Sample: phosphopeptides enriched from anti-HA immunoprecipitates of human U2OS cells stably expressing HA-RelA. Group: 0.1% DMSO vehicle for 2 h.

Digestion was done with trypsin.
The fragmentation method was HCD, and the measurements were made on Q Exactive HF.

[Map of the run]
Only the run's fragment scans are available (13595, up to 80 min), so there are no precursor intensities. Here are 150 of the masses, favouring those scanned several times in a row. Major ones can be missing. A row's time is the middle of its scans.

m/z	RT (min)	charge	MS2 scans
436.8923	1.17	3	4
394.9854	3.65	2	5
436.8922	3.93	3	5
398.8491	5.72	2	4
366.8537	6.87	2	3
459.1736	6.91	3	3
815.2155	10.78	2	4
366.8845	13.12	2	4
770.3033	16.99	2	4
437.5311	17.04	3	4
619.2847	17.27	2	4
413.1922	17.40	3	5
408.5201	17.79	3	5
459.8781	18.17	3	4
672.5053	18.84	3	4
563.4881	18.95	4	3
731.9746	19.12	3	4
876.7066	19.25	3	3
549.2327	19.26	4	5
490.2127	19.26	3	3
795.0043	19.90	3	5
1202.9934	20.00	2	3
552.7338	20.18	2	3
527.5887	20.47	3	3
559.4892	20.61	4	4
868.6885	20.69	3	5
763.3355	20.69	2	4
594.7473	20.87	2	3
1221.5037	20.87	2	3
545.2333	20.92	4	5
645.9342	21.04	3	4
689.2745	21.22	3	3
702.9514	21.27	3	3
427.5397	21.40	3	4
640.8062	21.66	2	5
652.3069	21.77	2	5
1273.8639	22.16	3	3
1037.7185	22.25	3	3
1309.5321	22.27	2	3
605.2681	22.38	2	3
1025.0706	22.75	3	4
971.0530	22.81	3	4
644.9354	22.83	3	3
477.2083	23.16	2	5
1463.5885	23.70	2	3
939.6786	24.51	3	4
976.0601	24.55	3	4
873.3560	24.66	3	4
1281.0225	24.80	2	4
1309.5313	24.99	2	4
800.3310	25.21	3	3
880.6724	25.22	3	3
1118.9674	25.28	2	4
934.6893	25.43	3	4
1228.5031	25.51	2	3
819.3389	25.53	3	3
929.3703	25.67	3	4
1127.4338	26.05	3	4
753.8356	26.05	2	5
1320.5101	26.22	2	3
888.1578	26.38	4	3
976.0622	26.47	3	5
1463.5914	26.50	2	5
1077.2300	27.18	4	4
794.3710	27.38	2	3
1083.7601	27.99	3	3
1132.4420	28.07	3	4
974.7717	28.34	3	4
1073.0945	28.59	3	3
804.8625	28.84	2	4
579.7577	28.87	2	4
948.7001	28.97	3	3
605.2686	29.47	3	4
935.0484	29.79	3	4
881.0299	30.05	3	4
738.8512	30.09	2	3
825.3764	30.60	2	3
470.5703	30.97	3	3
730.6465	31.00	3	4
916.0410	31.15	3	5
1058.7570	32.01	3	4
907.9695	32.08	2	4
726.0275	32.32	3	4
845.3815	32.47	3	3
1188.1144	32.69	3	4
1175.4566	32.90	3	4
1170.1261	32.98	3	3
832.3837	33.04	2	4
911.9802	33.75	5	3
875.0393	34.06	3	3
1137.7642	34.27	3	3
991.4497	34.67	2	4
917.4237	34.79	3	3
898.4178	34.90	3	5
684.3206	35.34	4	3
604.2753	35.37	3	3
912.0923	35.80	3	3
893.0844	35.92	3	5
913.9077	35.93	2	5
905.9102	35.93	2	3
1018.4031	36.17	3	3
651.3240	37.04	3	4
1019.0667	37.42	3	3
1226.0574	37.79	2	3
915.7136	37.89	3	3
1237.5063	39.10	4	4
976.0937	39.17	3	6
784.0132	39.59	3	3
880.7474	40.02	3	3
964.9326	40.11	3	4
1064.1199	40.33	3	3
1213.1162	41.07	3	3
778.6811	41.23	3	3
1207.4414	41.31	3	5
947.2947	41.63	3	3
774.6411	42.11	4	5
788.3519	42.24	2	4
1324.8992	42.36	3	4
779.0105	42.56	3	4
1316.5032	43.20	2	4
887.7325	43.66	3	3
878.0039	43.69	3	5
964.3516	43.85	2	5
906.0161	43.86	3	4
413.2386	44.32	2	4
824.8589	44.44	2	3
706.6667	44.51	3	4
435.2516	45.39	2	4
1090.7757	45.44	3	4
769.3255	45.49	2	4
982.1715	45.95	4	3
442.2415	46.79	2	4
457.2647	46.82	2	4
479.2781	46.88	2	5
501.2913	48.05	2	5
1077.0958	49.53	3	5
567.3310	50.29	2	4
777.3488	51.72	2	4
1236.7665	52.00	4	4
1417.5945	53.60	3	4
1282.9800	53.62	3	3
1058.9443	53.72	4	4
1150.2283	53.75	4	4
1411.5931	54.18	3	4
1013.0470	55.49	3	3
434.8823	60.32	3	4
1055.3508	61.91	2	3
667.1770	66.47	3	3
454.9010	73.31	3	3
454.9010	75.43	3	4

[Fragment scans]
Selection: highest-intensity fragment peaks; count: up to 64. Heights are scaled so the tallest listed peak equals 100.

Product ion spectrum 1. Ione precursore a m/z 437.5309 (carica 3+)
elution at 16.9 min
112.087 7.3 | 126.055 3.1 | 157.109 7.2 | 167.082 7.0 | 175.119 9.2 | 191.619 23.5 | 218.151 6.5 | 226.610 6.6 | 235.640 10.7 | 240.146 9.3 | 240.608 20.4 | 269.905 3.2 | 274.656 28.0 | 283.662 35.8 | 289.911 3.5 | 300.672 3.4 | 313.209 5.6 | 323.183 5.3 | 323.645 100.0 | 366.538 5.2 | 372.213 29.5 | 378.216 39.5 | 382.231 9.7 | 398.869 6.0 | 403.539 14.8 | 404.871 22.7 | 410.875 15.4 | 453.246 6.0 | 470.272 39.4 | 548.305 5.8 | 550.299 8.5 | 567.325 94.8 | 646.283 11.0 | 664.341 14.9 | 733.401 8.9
Call: RRS[Phospho]PS[Phospho]PPPTR [high]
Protein: Serine/arginine repetitive matrix protein 1 (SRRM1, Q8IYB3)
Annotated peaks:
- 175.119: y1
- 470.272: y4
- 235.640: y4++
- 567.325: y5
- 313.209: b2
- 157.109: b2++
- 240.608: b3++
- 453.246: y4-NH3
- 550.299: y5-NH3
- 733.401: y7-H3PO4
- 382.231: b3-H3PO4
- 191.619: b3-H3PO4++
- 240.146: b4-H3PO4++
- 646.283: b5-H3PO4
- 323.645: b5-H3PO4++
- 404.871: parent-H3PO4+++
- 112.087: R-NH3 immonium

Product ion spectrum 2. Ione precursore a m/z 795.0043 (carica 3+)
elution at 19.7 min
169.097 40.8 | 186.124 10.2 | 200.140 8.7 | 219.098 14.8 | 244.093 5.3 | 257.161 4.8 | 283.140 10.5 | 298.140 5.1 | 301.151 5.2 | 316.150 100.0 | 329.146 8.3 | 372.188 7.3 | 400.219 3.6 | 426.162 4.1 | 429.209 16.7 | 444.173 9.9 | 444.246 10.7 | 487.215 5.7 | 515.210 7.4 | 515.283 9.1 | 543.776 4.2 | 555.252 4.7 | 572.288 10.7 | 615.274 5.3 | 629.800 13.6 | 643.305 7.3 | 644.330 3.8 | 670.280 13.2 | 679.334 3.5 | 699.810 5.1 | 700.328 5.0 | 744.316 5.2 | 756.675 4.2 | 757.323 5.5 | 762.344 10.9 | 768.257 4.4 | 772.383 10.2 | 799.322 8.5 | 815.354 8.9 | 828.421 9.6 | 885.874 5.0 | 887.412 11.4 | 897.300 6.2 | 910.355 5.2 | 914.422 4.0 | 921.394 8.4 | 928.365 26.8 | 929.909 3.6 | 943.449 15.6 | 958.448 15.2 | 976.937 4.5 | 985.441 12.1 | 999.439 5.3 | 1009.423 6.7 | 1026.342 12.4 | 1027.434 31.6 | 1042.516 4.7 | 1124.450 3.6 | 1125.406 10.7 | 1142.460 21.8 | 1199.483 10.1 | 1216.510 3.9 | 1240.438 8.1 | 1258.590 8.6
Call: KGAGDGS[Phospho]DEEVDGKADGAEAKPAE [high]
Protein: Myosin-9 (MYH9, P35579)
Annotated peaks:
- 219.098: y2
- 316.150: y3
- 444.246: y4
- 515.283: y5
- 644.330: y6
- 772.383: y8
- 887.412: y9
- 958.448: y10
- 543.776: y11++
- 572.288: y12++
- 1258.590: y13
- 629.800: y13++
- 679.334: y14++
- 186.124: b2
- 257.161: b3
- 429.209: b5
- 768.257: b8
- 897.300: b9
- 1026.342: b10
- 1125.406: b11
- 1240.438: b12
- 298.140: y3-H2O
- 169.097: b2-NH3
- 555.252: b7-H3PO4
- 670.280: b8-H3PO4
- 799.322: b9-H3PO4
- 928.365: b10-H3PO4
- 1027.434: b11-H3PO4
- 1142.460: b12-H3PO4
- 1199.483: b13-H3PO4
- 699.810: b15-H3PO4++
- 757.323: b16-H3PO4++
- 885.874: b19-H3PO4++
- 921.394: b20-H3PO4++
- 985.441: b21-H3PO4++
- 762.344: parent-H3PO4+++
- 200.140: KA internal
- 244.093: AGD internal
- 301.151: DGK internal
- 329.146: GAEA internal
- 372.188: DGKA internal
- 400.219: VDGK internal

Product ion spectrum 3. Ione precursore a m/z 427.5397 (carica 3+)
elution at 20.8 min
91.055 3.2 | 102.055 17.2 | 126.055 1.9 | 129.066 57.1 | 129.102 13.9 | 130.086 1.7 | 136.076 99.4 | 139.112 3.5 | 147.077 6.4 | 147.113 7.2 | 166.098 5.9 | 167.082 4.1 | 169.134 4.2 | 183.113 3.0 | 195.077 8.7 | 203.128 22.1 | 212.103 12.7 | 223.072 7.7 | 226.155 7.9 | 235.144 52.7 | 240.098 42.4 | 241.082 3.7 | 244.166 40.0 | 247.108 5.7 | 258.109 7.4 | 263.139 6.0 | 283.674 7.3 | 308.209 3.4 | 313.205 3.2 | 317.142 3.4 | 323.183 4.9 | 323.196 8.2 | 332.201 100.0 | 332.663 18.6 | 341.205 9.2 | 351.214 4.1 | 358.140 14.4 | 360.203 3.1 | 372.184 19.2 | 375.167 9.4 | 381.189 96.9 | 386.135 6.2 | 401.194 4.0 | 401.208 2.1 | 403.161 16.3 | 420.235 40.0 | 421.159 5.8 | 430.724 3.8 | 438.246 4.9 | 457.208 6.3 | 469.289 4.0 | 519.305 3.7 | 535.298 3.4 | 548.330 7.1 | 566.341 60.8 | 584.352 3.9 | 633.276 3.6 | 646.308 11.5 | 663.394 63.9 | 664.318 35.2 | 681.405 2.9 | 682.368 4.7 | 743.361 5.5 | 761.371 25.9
Call: EQYVPPRS[Phospho]PK [high]
Protein: La-related protein 4 (LARP4, Q71RC2)
Annotated peaks:
- 147.113: y1
- 244.166: y2
- 664.318: y5
- 332.663: y5++
- 761.371: y6
- 381.189: y6++
- 430.724: y7++
- 258.109: b2
- 129.102: y1-H2O
- 130.086: y1-NH3
- 226.155: y2-H2O
- 469.289: y4-H3PO4
- 566.341: y5-H3PO4
- 646.308: y5-H2O
- 283.674: y5-H3PO4++
- 663.394: y6-H3PO4
- 743.361: y6-H2O
- 332.201: y6-H3PO4++
- 372.184: y6-H2O++
- 240.098: b2-H2O
- 241.082: b2-NH3
- 403.161: b3-H2O
- 102.055: a1
- 235.144: YV-CO internal
- 263.139: YV internal
- 351.214: PPR internal
- 421.159: PRS[Phospho] internal
- 136.076: Y immonium

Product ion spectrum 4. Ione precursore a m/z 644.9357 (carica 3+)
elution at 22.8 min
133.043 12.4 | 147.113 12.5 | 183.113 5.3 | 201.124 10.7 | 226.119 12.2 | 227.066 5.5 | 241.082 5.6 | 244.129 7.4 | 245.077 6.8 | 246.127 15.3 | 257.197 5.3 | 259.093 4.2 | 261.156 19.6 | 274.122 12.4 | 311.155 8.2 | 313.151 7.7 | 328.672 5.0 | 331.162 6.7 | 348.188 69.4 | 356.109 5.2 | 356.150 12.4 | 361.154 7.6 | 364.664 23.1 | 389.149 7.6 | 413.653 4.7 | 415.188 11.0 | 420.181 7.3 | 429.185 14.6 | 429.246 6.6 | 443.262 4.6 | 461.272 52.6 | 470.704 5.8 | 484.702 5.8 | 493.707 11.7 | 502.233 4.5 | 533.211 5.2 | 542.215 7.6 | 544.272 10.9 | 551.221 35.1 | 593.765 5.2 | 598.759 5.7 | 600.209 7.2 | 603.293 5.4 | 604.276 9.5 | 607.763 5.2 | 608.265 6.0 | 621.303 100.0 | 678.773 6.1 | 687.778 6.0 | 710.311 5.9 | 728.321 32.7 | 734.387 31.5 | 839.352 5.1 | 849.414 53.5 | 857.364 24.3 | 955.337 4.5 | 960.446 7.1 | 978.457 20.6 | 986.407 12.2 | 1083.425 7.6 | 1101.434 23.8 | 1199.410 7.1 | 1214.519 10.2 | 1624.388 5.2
Call: KKGDDS[Phospho]DEEDLC[Carbamidomethyl]ISNK [high]
Protein: StAR-related lipid transfer protein 13 (STARD13, Q9Y3M8)
Annotated peaks:
- 147.113: y1
- 261.156: y2
- 348.188: y3
- 461.272: y4
- 621.303: y5
- 311.155: y5++
- 734.387: y6
- 849.414: y7
- 978.457: y8
- 257.197: b2
- 429.246: b4
- 544.272: b5
- 413.653: b7++
- 955.337: b8
- 1199.410: b10
- 600.209: b10++
- 244.129: y2-NH3
- 331.162: y3-NH3
- 443.262: y4-H2O
- 603.293: y5-H2O
- 604.276: y5-NH3
- 960.446: y8-H2O
- 728.321: b7-H3PO4
- 364.664: b7-H3PO4++
- 857.364: b8-H3PO4
- 429.185: b8-H3PO4++
- 986.407: b9-H3PO4
- 493.707: b9-H3PO4++
- 1101.434: b10-H3PO4
- 551.221: b10-H3PO4++
- 1214.519: b11-H3PO4
- 607.763: b11-H3PO4++
- 687.778: b12-H3PO4++
- 183.113: IS-H2O internal
- 201.124: IS internal
- 227.066: DE-H2O internal
- 241.082: EE-H2O internal
- 245.077: DE internal
- 246.127: LC[Carbamidomethyl]-CO internal
- 259.093: EE internal
- 274.122: LC[Carbamidomethyl] internal
- 361.154: C[Carbamidomethyl]IS internal
- 389.149: DLC[Carbamidomethyl] internal
- 502.233: DLC[Carbamidomethyl]I internal
- 133.043: C(cam) immonium
- 608.265: b11-H3PO4++ 13C

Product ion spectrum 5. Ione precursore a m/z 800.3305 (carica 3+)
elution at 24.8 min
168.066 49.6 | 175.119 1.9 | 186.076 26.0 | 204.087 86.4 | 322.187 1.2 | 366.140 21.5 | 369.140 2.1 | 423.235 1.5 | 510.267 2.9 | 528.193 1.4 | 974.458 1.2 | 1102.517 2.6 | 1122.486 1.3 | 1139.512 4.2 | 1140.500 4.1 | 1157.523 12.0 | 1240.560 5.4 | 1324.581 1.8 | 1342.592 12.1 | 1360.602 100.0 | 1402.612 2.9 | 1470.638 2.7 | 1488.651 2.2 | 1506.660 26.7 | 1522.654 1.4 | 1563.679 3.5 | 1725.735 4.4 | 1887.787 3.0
Call: EEQFN[Glycan:HexNAc3Hex3Fuc1]STFR [fairly high]
Annotated peaks:
- 175.119: y1
- 322.187: y2
- 423.235: y3
- 510.267: y4
- 369.140: b3-H2O
- 168.066: ox HexNAc-2H2O
- 186.076: ox HexNAc-H2O
- 204.087: ox HexNAc
- 366.140: ox HexHexNAc
- 528.193: ox Hex2HexNAc
- 1157.523: Y0
- 1360.602: Y1
- 1506.660: Y1+Fuc
- 1563.679: Y2
- 1725.735: Y3
- 1887.787: Y4

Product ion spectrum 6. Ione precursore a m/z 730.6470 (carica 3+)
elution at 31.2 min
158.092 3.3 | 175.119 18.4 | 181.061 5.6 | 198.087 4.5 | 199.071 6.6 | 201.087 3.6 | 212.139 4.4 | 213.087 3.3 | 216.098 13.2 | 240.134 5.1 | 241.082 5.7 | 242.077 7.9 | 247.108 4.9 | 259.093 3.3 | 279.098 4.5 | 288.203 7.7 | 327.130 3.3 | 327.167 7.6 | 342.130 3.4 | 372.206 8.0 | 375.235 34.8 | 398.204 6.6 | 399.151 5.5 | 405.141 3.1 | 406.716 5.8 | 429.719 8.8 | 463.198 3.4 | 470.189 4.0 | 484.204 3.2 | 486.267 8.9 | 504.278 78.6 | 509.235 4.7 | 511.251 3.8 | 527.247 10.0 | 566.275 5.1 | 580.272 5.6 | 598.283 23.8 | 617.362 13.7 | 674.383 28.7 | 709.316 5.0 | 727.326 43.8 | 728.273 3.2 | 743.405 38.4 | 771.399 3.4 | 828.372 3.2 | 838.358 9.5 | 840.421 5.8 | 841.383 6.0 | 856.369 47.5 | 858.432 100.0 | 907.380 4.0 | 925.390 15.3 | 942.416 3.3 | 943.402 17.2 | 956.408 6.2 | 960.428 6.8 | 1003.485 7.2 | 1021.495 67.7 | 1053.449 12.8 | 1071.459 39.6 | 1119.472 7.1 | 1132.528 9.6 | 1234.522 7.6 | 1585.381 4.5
Call: KGPDEAEESQYDS[Phospho]GIESLR [high]
Protein: NF-kappa-B inhibitor epsilon (NFKBIE, O00221)
Annotated peaks:
- 175.119: y1
- 288.203: y2
- 375.235: y3
- 504.278: y4
- 617.362: y5
- 674.383: y6
- 841.383: y7
- 956.408: y8
- 1119.472: y9
- 398.204: b4
- 527.247: b5
- 598.283: b6
- 727.326: b7
- 856.369: b8
- 943.402: b9
- 1071.459: b10
- 1234.522: b11
- 158.092: y1-NH3
- 486.267: y4-H2O
- 743.405: y7-H3PO4
- 372.206: y7-H3PO4++
- 858.432: y8-H3PO4
- 429.719: y8-H3PO4++
- 1021.495: y9-H3PO4
- 511.251: y9-H3PO4++
- 509.235: b5-H2O
- 580.272: b6-H2O
- 709.316: b7-H2O
- 838.358: b8-H2O
- 925.390: b9-H2O
- 463.198: b9-H2O++
- 1053.449: b10-H2O
- 828.372: a8
- 198.087: SQ-H2O internal
- 201.087: EA internal
- 213.087: PD internal
- 216.098: SQ internal
- 241.082: EE-H2O internal
- 259.093: EE internal
- 279.098: YD internal
- 342.130: PDE internal
- 399.151: GPDE internal

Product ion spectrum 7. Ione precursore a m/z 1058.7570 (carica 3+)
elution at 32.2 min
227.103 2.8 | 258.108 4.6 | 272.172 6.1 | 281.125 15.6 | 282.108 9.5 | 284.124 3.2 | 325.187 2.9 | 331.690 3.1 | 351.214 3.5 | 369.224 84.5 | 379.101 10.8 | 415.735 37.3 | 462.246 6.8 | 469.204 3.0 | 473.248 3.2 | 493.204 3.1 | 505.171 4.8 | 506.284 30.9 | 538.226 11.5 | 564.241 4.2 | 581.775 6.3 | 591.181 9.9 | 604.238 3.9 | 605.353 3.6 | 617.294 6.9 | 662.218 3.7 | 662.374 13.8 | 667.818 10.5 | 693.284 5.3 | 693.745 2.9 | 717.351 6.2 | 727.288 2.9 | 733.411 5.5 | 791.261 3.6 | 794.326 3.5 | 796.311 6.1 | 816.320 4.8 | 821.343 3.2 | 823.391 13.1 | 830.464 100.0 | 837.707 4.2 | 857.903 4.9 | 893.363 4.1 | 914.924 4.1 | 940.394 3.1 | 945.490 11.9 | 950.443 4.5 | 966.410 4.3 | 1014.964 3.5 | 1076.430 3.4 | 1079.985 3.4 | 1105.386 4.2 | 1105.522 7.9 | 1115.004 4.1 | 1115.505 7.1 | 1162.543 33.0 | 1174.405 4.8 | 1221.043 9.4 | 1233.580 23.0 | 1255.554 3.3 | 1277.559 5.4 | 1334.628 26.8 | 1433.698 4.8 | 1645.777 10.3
Call: AGEPNS[Phospho]PDAEEANS[Phospho]PDVTAGC[Carbamidomethyl]DPAGVHPPR [high]
Protein: RNA cytosine C(5)-methyltransferase NSUN2 (NSUN2, Q08J23)
Annotated peaks:
- 272.172: y2
- 369.224: y3
- 506.284: y4
- 605.353: y5
- 662.374: y6
- 331.690: y6++
- 733.411: y7
- 830.464: y8
- 415.735: y8++
- 945.490: y9
- 473.248: y9++
- 1105.522: y10
- 1162.543: y11
- 581.775: y11++
- 1233.580: y12
- 617.294: y12++
- 1334.628: y13
- 667.818: y13++
- 1433.698: y14
- 717.351: y14++
- 1645.777: y16
- 823.391: y16++
- 258.108: b3
- 469.204: b5
- 351.214: y3-H2O
- 857.903: y17-H3PO4++
- 914.924: y18-H3PO4++
- 950.443: y19-H3PO4++
- 1014.964: y20-H3PO4++
- 1115.004: y22-H3PO4++
- 1221.043: y24-H3PO4++
- 538.226: b6-H3PO4
- 821.343: b9-H3PO4
- 227.103: EP internal
- 284.124: GEP internal
- 325.187: PAGV internal
- 379.101: PNS[Phospho] internal
- 462.246: PAGVH internal
- 591.181: PNS[Phospho]PD internal
- 662.218: PNS[Phospho]PDA internal
- 1115.505: y22-H3PO4++ 13C

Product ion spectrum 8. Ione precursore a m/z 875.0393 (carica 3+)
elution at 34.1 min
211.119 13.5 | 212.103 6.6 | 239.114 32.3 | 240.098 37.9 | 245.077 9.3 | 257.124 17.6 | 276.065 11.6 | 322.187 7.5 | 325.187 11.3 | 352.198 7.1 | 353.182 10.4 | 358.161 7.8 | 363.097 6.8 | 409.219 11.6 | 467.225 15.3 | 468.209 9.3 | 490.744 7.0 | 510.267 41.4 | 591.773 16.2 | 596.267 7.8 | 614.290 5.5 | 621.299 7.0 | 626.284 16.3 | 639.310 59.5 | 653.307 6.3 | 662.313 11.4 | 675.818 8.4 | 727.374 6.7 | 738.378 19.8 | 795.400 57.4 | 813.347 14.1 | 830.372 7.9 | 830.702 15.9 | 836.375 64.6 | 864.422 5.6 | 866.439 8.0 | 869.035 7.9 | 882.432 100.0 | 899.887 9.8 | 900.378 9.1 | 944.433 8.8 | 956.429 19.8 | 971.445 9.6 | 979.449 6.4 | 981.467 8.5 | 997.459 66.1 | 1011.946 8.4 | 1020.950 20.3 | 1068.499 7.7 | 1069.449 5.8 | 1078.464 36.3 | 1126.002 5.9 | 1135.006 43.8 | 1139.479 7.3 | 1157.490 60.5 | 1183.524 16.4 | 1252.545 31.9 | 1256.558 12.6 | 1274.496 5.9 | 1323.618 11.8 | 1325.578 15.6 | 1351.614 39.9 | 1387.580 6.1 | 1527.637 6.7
Call: QQIDELRDSDS[Phospho]VC[Carbamidomethyl]DSGVETSFR [fairly high]; alternatively QQIDELRDS[Phospho]DSVC[Carbamidomethyl]DSGVETSFR [very low]
Positional isomers that this scan does not fully resolve.
Protein: Nuclear factor NF-kappa-B p105 subunit (NFKB1, P19838)
Annotated peaks for the leading candidate:
- 322.187: y2
- 409.219: y3
- 510.267: y4
- 639.310: y5
- 738.378: y6
- 795.400: y7
- 882.432: y8
- 997.459: y9
- 1157.490: y10
- 1256.558: y11
- 257.124: b2
- 621.299: y5-H2O
- 864.422: y8-H2O
- 979.449: y9-H2O
- 1139.479: y10-H2O
- 1325.578: y12-H3PO4
- 1527.637: y14-H3PO4
- 899.887: y16-H3PO4++
- 956.429: y17-H3PO4++
- 1020.950: y18-H3PO4++
- 1078.464: y19-H3PO4++
- 1135.006: y20-H3PO4++
- 239.114: b2-H2O
- 240.098: b2-NH3
- 352.198: b3-H2O
- 353.182: b3-NH3
- 467.225: b4-H2O
- 468.209: b4-NH3
- 596.267: b5-H2O
- 866.439: b7-NH3
- 981.467: b8-NH3
- 490.744: b8-H2O++
- 1068.499: b9-NH3
- 1183.524: b10-NH3
- 591.773: b10-H2O++
- 869.035: parent-H2O+++
- 245.077: DE internal
- 276.065: C[Carbamidomethyl]D internal
- 358.161: IDE internal
- 363.097: C[Carbamidomethyl]DS internal

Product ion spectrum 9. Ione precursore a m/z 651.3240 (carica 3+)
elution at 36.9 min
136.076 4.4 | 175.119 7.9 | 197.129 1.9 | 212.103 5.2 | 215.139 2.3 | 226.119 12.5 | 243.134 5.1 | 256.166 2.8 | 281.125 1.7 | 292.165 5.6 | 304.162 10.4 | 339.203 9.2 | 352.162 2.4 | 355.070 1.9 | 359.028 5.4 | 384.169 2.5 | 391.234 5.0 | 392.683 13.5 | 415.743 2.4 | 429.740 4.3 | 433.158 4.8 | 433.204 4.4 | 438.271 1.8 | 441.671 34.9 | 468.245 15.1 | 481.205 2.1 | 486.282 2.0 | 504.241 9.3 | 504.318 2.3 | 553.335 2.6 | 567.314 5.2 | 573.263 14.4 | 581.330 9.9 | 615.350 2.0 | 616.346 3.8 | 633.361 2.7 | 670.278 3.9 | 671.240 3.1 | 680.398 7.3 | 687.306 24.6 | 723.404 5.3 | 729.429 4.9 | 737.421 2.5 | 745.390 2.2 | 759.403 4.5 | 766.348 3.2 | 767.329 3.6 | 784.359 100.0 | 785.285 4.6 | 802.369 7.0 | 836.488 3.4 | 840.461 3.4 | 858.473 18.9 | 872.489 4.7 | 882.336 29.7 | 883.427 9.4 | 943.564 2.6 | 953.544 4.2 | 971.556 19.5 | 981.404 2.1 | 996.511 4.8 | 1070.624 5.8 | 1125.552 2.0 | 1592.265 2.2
Call: YKVPQLEIVPNS[Phospho]AEER [high]
Protein: Alpha-S1-casein (CSN1S1, P02662, Bos taurus), a common contaminant
Annotated peaks:
- 175.119: y1
- 304.162: y2
- 433.204: y3
- 504.241: y4
- 671.240: y5
- 785.285: y6
- 882.336: y7
- 441.671: y7++
- 981.404: y8
- 292.165: b2
- 391.234: b3
- 616.346: b5
- 729.429: b6
- 858.473: b7
- 429.740: b7++
- 971.556: b8
- 486.282: b8++
- 1070.624: b9
- 573.263: y5-H3PO4
- 687.306: y6-H3PO4
- 784.359: y7-H3PO4
- 392.683: y7-H3PO4++
- 433.158: y7-NH3++
- 883.427: y8-H3PO4
- 996.511: y9-H3PO4
- 1125.552: y10-H3PO4
- 840.461: b7-H2O
- 953.544: b8-H2O
- 943.564: a8
- 197.129: VP internal
- 212.103: PN internal
- 215.139: LE-CO internal
- 226.119: PQ internal
- 243.134: LE internal
- 339.203: PQL internal
- 438.271: VPQL internal
- 468.245: PQLE internal
- 581.330: PQLEI internal
- 680.398: PQLEIV internal
- 136.076: Y immonium

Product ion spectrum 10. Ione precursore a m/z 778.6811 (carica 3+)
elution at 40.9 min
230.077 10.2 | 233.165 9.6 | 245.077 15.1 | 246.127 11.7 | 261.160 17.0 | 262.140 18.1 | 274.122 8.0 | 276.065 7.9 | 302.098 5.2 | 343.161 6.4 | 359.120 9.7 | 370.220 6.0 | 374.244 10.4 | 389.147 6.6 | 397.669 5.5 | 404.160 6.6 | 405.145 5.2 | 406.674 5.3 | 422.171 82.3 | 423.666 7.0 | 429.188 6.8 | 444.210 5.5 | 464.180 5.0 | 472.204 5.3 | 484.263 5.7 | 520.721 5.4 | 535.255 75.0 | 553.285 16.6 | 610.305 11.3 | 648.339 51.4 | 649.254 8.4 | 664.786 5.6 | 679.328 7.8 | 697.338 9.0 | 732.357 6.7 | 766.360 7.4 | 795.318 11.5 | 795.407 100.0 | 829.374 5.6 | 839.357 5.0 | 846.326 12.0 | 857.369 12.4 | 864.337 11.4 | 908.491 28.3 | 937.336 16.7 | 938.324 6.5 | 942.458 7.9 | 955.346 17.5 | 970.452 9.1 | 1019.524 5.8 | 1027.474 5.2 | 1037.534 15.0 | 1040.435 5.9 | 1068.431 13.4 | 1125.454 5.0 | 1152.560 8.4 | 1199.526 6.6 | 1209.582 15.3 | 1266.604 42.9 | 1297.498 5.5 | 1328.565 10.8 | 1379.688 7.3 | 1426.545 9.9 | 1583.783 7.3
Call: VNRNS[Phospho]GSC[Carbamidomethyl]LGGDEIFLLC[Carbamidomethyl]DK [high]
Protein: Transcription factor p65 (RELA, Q04206)
Annotated peaks:
- 262.140: y2
- 422.171: y3
- 535.255: y4
- 648.339: y5
- 795.407: y6
- 908.491: y7
- 1037.534: y8
- 1152.560: y9
- 1209.582: y10
- 1266.604: y11
- 1379.688: y12
- 370.220: b3
- 484.263: b4
- 795.318: b7
- 955.346: b8
- 1068.431: b9
- 1125.454: b10
- 1297.498: b12
- 649.254: b12++
- 1426.545: b13
- 404.160: y3-H2O
- 405.145: y3-NH3
- 1019.524: y8-H2O
- 553.285: b5-H3PO4
- 610.305: b6-H3PO4
- 697.338: b7-H3PO4
- 857.369: b8-H3PO4
- 937.336: b8-H2O
- 938.324: b8-NH3
- 429.188: b8-H3PO4++
- 970.452: b9-H3PO4
- 1027.474: b10-H3PO4
- 1199.526: b12-H3PO4
- 1328.565: b13-H3PO4
- 664.786: b13-H3PO4++
- 1040.435: a9
- 230.077: GGD internal
- 233.165: IF-CO internal
- 245.077: DE internal
- 246.127: C[Carbamidomethyl]L-CO internal
- 261.160: IF internal
- 274.122: C[Carbamidomethyl]L internal
- 276.065: C[Carbamidomethyl]D internal
- 302.098: GDE internal
- 343.161: LGGD internal
- 359.120: GGDE internal
- 374.244: IFL internal
- 389.147: LC[Carbamidomethyl]D internal

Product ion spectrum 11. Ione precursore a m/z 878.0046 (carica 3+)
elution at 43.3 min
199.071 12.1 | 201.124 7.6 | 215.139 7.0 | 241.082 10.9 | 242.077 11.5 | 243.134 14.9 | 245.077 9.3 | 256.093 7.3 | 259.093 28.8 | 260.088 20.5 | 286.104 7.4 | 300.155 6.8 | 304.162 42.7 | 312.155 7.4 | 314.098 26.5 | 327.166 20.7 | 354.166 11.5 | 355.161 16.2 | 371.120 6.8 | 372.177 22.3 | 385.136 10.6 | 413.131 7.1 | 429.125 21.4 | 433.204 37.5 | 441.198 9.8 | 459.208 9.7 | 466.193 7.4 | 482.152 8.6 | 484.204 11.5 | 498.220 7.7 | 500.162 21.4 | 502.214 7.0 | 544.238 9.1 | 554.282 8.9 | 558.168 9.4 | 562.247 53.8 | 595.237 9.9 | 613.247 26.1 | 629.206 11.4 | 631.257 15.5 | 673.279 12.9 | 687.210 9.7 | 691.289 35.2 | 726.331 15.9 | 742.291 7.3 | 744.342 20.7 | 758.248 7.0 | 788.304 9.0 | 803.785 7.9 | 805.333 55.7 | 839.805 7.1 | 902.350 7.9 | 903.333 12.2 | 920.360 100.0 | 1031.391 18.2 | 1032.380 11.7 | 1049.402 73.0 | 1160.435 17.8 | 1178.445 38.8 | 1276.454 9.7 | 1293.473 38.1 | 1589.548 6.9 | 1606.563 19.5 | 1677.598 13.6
Call: GDSIEEILADS[Phospho]EDEEDNEEEER [high]
Protein: RRP12-like protein (RRP12, Q5JTH9)
Annotated peaks:
- 304.162: y2
- 433.204: y3
- 562.247: y4
- 691.289: y5
- 805.333: y6
- 920.360: y7
- 1049.402: y8
- 1178.445: y9
- 1293.473: y10
- 260.088: b3
- 502.214: b5
- 631.257: b6
- 744.342: b7
- 544.238: y4-H2O
- 673.279: y5-H2O
- 788.304: y6-NH3
- 902.350: y7-H2O
- 903.333: y7-NH3
- 1031.391: y8-H2O
- 1032.380: y8-NH3
- 1160.435: y9-H2O
- 1276.454: y10-NH3
- 1606.563: y13-H3PO4
- 803.785: y13-H3PO4++
- 1677.598: y14-H3PO4
- 242.077: b3-H2O
- 355.161: b4-H2O
- 484.204: b5-H2O
- 613.247: b6-H2O
- 726.331: b7-H2O
- 201.124: SI internal
- 215.139: IE-CO internal
- 241.082: EE-H2O internal
- 243.134: IE internal
- 245.077: ED internal
- 259.093: EE internal
- 300.155: LAD internal
- 354.166: IEE-H2O internal
- 372.177: IEE internal
- 459.208: SIEE internal

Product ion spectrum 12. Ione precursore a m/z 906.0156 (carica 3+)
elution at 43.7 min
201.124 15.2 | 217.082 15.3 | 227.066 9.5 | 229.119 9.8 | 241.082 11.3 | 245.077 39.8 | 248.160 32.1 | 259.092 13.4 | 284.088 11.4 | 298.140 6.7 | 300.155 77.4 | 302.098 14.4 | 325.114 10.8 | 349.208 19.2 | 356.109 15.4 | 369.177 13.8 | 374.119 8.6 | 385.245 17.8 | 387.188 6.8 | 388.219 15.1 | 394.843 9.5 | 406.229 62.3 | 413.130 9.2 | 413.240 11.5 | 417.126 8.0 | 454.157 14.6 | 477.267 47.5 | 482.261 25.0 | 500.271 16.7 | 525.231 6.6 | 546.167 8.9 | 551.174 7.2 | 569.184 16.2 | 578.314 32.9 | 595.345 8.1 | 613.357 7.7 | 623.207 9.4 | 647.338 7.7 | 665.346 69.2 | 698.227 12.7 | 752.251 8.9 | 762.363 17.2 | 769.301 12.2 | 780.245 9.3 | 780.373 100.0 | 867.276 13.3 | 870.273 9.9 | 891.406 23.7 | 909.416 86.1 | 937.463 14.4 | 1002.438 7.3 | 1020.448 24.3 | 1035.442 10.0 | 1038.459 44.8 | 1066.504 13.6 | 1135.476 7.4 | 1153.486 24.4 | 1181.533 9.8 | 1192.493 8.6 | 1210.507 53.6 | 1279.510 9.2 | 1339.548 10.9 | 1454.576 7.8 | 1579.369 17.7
Call: ALDISLS[Phospho]S[Phospho]GEEDEGDEEDSTAGTTK [high]
Protein: pre-rRNA 2'-O-ribose RNA methyltransferase FTSJ3 (FTSJ3, Q8IY81)
Annotated peaks:
- 248.160: y2
- 349.208: y3
- 406.229: y4
- 477.267: y5
- 578.314: y6
- 665.346: y7
- 780.373: y8
- 909.416: y9
- 1038.459: y10
- 1153.486: y11
- 1210.507: y12
- 1339.548: y13
- 1454.576: y14
- 300.155: b3
- 413.240: b4
- 500.271: b5
- 613.357: b6
- 388.219: y4-H2O
- 647.338: y7-H2O
- 762.363: y8-H2O
- 891.406: y9-H2O
- 1020.448: y10-H2O
- 1135.476: y11-H2O
- 1192.493: y12-H2O
- 482.261: b5-H2O
- 595.345: b6-H2O
- 1035.442: b10-H3PO4
- 1279.510: b12-H3PO4
- 385.245: a4
- 201.124: IS internal
- 217.082: ED-CO internal
- 227.066: ED-H2O internal
- 229.119: LD internal
- 241.082: EE-H2O internal
- 245.077: ED internal
- 259.092: EE internal
- 284.088: DEG-H2O internal
- 302.098: DEG internal
- 356.109: EED-H2O internal
- 374.119: EED internal
- 417.126: DEGD internal

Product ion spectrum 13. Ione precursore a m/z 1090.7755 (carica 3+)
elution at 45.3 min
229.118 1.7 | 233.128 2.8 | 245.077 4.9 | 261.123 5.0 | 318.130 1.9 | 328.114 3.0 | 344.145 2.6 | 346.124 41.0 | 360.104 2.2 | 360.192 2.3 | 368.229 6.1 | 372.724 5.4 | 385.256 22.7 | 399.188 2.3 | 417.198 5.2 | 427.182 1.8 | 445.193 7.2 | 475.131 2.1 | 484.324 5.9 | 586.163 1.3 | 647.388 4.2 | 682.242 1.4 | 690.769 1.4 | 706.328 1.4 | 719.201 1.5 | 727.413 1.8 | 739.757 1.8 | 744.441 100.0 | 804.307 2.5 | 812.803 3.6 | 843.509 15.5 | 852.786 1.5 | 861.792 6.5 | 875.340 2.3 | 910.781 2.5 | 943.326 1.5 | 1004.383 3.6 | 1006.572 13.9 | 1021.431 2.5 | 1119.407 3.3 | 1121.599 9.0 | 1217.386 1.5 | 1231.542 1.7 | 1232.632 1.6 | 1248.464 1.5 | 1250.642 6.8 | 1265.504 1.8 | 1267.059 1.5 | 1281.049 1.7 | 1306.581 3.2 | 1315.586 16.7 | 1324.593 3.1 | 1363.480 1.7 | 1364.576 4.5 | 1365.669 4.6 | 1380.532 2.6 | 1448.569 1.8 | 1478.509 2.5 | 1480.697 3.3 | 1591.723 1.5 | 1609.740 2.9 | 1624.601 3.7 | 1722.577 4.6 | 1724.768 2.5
Call: TDEVPAGGS[Phospho]RS[Phospho]EAEDEDDEDYVPYVPLR [high]
Protein: Probable ATP-dependent RNA helicase DDX41 (DDX41, Q9UJV9)
Annotated peaks:
- 385.256: y3
- 484.324: y4
- 647.388: y5
- 744.441: y6
- 372.724: y6++
- 843.509: y7
- 1006.572: y8
- 1121.599: y9
- 1250.642: y10
- 1365.669: y11
- 1480.697: y12
- 1609.740: y13
- 1724.768: y14
- 346.124: b3
- 445.193: b4
- 368.229: y3-NH3
- 727.413: y6-NH3
- 1232.632: y10-H2O
- 1591.723: y13-H2O
- 1364.576: y24-H3PO4++
- 328.114: b3-H2O
- 427.182: b4-H2O
- 1448.569: b14-H3PO4
- 318.130: a3
- 417.198: a4
- 229.118: EV internal
- 233.128: PY-CO internal
- 245.077: DE internal
- 261.123: PY internal
- 344.145: DEV internal
- 360.104: DED internal
- 360.192: YVP internal
- 475.131: DEDD internal

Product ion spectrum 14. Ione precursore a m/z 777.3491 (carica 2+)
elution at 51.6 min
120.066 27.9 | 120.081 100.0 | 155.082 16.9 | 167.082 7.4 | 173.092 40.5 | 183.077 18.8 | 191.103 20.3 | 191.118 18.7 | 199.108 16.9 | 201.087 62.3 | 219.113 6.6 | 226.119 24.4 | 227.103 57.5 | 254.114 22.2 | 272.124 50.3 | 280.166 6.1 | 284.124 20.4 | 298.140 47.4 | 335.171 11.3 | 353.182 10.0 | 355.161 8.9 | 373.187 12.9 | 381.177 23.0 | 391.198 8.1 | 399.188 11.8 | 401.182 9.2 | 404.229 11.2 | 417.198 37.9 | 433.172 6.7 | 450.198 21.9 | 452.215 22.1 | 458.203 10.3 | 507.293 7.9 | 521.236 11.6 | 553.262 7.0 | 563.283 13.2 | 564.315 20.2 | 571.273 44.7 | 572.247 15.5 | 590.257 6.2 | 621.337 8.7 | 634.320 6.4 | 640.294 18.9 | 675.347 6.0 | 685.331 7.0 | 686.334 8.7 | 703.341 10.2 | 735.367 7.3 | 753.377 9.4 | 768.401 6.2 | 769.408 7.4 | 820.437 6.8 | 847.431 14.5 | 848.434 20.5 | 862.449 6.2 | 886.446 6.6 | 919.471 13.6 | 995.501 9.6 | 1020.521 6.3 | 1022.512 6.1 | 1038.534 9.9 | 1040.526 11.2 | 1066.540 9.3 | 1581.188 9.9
Call: EAAFGGGLLS[Phospho]PGPEAT [high]
Protein: Transcription factor RelB (RELB, Q01201)
Annotated peaks:
- 120.066: y1
- 191.103: y2
- 417.198: y4
- 571.273: y6
- 201.087: b2
- 272.124: b3
- 590.257: b7
- 703.341: b8
- 399.188: y4-H2O
- 553.262: y6-H2O
- 640.294: y7-H3PO4
- 753.377: y8-H3PO4
- 183.077: b2-H2O
- 254.114: b3-H2O
- 401.182: b4-H2O
- 458.203: b5-H2O
- 572.247: b7-H2O
- 685.331: b8-H2O
- 173.092: a2
- 675.347: a8
- 155.082: PG internal
- 191.118: AF-CO internal
- 199.108: PE-CO internal
- 219.113: AF internal
- 227.103: PE internal
- 284.124: GPE internal
- 298.140: PEA internal
- 355.161: GPEA internal
- 381.177: PGPE internal
- 452.215: PGPEA internal
- 120.081: F immonium

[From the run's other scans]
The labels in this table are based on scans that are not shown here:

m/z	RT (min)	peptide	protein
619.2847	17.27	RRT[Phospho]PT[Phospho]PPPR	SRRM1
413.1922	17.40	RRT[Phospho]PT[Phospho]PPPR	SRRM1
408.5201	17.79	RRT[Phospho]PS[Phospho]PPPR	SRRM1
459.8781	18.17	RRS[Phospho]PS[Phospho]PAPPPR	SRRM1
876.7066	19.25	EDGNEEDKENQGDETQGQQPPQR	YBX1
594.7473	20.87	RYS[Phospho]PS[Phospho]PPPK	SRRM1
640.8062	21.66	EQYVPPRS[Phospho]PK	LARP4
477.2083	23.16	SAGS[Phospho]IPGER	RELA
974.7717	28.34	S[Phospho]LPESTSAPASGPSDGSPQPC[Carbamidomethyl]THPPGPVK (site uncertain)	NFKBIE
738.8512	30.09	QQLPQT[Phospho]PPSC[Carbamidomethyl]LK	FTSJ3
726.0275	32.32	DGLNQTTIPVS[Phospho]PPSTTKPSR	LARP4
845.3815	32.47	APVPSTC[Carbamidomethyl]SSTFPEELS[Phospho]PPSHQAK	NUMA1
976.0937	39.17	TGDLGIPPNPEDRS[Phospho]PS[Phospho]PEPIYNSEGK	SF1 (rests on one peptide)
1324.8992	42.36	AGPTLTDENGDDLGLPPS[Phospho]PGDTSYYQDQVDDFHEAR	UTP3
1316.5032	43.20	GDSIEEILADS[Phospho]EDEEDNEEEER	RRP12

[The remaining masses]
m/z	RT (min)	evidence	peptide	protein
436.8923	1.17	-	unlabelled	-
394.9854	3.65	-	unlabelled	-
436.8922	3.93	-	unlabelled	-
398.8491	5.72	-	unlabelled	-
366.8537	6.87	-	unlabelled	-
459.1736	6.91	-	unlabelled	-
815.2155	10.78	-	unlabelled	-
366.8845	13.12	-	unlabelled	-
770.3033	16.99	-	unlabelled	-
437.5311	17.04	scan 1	RRS[Phospho]PS[Phospho]PPPTR	SRRM1
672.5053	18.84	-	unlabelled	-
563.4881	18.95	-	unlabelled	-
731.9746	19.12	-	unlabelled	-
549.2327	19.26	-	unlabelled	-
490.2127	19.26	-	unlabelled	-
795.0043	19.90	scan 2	KGAGDGS[Phospho]DEEVDGKADGAEAKPAE	MYH9
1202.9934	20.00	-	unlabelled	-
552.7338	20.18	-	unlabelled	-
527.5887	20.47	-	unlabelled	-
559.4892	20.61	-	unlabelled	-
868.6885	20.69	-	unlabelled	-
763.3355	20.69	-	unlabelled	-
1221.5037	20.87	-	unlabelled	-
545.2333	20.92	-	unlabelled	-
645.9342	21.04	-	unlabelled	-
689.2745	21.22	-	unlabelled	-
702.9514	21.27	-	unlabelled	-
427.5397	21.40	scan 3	EQYVPPRS[Phospho]PK	LARP4
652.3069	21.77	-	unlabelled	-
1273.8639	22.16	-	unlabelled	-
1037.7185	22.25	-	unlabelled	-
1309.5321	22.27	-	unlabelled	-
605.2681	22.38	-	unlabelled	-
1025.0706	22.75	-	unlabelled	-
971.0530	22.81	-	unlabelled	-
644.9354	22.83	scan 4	KKGDDS[Phospho]DEEDLC[Carbamidomethyl]ISNK	STARD13
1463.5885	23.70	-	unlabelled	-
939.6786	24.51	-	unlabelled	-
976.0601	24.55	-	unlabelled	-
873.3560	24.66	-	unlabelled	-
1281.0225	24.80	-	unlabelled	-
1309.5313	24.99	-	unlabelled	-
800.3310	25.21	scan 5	EEQFN[Glycan:HexNAc3Hex3Fuc1]STFR	-
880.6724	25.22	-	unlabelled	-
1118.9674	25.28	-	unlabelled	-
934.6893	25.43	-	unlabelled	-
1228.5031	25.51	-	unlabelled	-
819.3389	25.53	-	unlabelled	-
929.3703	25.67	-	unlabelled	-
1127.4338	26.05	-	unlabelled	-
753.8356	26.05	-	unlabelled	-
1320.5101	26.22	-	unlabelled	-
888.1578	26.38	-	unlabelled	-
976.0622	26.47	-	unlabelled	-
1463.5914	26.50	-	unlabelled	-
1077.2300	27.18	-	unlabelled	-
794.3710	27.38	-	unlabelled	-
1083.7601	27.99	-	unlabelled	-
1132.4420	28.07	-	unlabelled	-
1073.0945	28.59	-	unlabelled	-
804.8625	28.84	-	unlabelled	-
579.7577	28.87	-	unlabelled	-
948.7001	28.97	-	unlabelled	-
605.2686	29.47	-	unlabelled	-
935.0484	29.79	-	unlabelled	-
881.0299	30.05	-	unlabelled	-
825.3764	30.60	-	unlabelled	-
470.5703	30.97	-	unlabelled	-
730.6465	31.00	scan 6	KGPDEAEESQYDS[Phospho]GIESLR	NFKBIE
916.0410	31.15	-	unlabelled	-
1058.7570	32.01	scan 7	AGEPNS[Phospho]PDAEEANS[Phospho]PDVTAGC[Carbamidomethyl]DPAGVHPPR	NSUN2
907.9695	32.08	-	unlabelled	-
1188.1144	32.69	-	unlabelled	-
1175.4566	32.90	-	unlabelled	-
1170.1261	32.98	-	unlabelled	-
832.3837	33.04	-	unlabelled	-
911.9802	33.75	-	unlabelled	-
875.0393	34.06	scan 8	QQIDELRDSDS[Phospho]VC[Carbamidomethyl]DSGVETSFR (site uncertain)	NFKB1
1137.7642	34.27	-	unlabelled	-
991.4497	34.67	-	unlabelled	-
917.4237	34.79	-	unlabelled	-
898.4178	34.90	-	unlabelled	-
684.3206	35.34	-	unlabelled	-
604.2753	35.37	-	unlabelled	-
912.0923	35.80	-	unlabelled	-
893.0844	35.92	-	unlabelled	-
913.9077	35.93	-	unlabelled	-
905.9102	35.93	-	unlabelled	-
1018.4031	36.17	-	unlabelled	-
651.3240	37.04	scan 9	YKVPQLEIVPNS[Phospho]AEER	CSN1S1 of Bos taurus, a contaminant
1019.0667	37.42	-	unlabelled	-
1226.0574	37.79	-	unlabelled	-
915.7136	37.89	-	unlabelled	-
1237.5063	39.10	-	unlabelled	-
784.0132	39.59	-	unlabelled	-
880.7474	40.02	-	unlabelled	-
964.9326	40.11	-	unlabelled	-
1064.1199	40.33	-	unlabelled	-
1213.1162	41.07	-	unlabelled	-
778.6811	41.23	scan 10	VNRNS[Phospho]GSC[Carbamidomethyl]LGGDEIFLLC[Carbamidomethyl]DK	RELA
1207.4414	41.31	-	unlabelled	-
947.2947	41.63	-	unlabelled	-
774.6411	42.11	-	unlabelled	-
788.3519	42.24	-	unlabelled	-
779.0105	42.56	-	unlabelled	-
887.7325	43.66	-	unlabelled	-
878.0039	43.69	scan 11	GDSIEEILADS[Phospho]EDEEDNEEEER	RRP12
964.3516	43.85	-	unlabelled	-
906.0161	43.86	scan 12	ALDISLS[Phospho]S[Phospho]GEEDEGDEEDSTAGTTK	FTSJ3
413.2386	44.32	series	probably a PEG-type polymer or detergent, one of a series 44.026 Da apart in neutral mass	-
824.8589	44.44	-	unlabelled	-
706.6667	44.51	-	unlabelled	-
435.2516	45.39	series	probably a PEG-type polymer or detergent, one of a series 44.026 Da apart in neutral mass	-
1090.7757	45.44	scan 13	TDEVPAGGS[Phospho]RS[Phospho]EAEDEDDEDYVPYVPLR	DDX41
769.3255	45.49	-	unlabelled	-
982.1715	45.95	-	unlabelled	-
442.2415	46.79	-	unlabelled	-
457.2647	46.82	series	probably a PEG-type polymer or detergent, one of a series 44.026 Da apart in neutral mass	-
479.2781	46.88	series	probably a PEG-type polymer or detergent, one of a series 44.026 Da apart in neutral mass	-
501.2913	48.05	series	probably a PEG-type polymer or detergent, one of a series 44.026 Da apart in neutral mass	-
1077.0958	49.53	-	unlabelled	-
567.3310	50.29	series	probably a PEG-type polymer or detergent, one of a series 44.026 Da apart in neutral mass	-
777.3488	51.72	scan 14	EAAFGGGLLS[Phospho]PGPEAT	RELB
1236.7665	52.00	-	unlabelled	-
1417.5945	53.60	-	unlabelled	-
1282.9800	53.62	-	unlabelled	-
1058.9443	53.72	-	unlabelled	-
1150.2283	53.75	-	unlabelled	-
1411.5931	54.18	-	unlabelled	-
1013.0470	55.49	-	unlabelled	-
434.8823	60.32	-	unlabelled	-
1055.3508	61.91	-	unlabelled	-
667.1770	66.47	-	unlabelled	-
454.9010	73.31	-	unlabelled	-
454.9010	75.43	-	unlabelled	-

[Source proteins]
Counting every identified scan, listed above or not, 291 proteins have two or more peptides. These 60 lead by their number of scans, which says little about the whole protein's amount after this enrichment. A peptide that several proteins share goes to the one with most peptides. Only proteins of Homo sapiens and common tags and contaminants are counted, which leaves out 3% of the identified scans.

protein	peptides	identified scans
Serine/arginine repetitive matrix protein 1 (SRRM1, Q8IYB3)	24	67
Transcription factor p65 (RELA, Q04206)	19	53
Nuclear factor NF-kappa-B p100 subunit (NFKB2, Q00653)	21	36
Treacle protein (TCOF1, Q13428)	23	35
Breast cancer anti-estrogen resistance protein 3 (BCAR3, O75815)	14	30
pre-rRNA 2'-O-ribose RNA methyltransferase FTSJ3 (FTSJ3, Q8IY81)	10	27
Nuclear factor NF-kappa-B p105 subunit (NFKB1, P19838)	4	27
Y-box-binding protein 1 (YBX1, P67809)	7	24
NF-kappa-B inhibitor epsilon (NFKBIE, O00221)	7	23
NF-kappa-B inhibitor beta (NFKBIB, Q15653)	10	20
ATP-binding cassette sub-family F member 1 (ABCF1, Q8NE71)	7	20
La-related protein 4 (LARP4, Q71RC2)	5	20
MAP7 domain-containing protein 1 (MAP7D1, Q3KQU3)	14	19
Myosin-9 (MYH9, P35579)	5	19
Alpha-S1-casein (CSN1S1, P02662, Bos taurus), a common contaminant	4	19
Plectin (PLEC, Q15149)	11	18
Breast cancer anti-estrogen resistance protein 1 (BCAR1, P56945)	9	18
Probable ATP-dependent RNA helicase DDX41 (DDX41, Q9UJV9)	6	18
Alpha-S2-casein (CSN1S2, P02663, Bos taurus), a common contaminant	8	17
PHD and RING finger domain-containing protein 1 (PHRF1, Q9P1Y6)	13	15
Rho GTPase-activating protein 23 (ARHGAP23, Q9P227)	11	15
Vimentin (VIM, P08670)	11	15
Inner centromere protein (INCENP, Q9NQS7)	7	15
RNA cytosine C(5)-methyltransferase NSUN2 (NSUN2, Q08J23)	5	15
Ras GTPase-activating protein nGAP (RASAL2, Q9UJF2)	9	14
Rho guanine nucleotide exchange factor 40 (ARHGEF40, Q8TER5)	7	14
Dolichyl-diphosphooligosaccharide--protein glycosyltransferase subunit STT3B (STT3B, Q8TCJ2)	5	14
BRCA1-A complex subunit RAP80 (UIMC1, Q96RL1)	8	13
RRP12-like protein (RRP12, Q5JTH9)	3	13
NHS-like protein 3 (NHSL3, Q9P206)	10	12
Neuroblast differentiation-associated protein AHNAK (AHNAK, Q09666)	7	11
Histone H1.4 (H1-4, P10412)	3	11
NF-kappa-B inhibitor alpha (NFKBIA, P25963)	2	11
Unconventional myosin-IXb (MYO9B, Q13459)	7	10
Bcl-2-associated transcription factor 1 (BCLAF1, Q9NYF8)	7	10
Kinesin-like protein KIF23 (KIF23, Q02241)	6	10
StAR-related lipid transfer protein 13 (STARD13, Q9Y3M8)	6	10
Nestin (NES, P48681)	4	10
Melanoma-associated antigen D2 (MAGED2, Q9UNF1)	6	9
Beta-casein (CSN2, P02666, Bos taurus), a common contaminant	4	9
Protein ELYS (AHCTF1, Q8WYP5)	7	8
Ubiquitin carboxyl-terminal hydrolase 42 (USP42, Q9H9J4)	7	8
EZH inhibitory protein (EZHIP, Q86X51)	5	8
E3 ubiquitin-protein ligase RBBP6 (RBBP6, Q7Z6E9)	5	8
Maternal embryonic leucine zipper kinase (MELK, Q14680)	4	8
Plakophilin-2 (PKP2, Q99959)	4	8
Heat shock protein HSP 90-beta (HSP90AB1, P08238)	4	8
Nuclear mitotic apparatus protein 1 (NUMA1, Q14980)	4	8
Something about silencing protein 10 (UTP3, Q9NQZ2)	3	8
BRISC and BRCA1-A complex member 1 (BABAM1, Q9NWV8)	3	8
Disks large homolog 5 (DLG5, Q8TDM6)	6	7
182 kDa tankyrase-1-binding protein (TNKS1BP1, Q9C0C2)	6	7
Trypsin (P00761, Sus scrofa), a common contaminant	6	7
ATP-dependent RNA helicase DDX54 (DDX54, Q8TDD1)	5	7
Sister chromatid cohesion protein PDS5 homolog B (PDS5B, Q9NTI5)	5	7
Kinesin-like protein KIF18B (KIF18B, Q86Y91)	4	7
TNFAIP3-interacting protein 2 (TNIP2, Q8NFZ5)	4	7
RNA-binding protein 39 (RBM39, Q14498)	4	7
Coiled-coil domain-containing protein 86 (CCDC86, Q9H6F5)	4	7
Disabled homolog 2-interacting protein (DAB2IP, Q5VWQ8)	4	7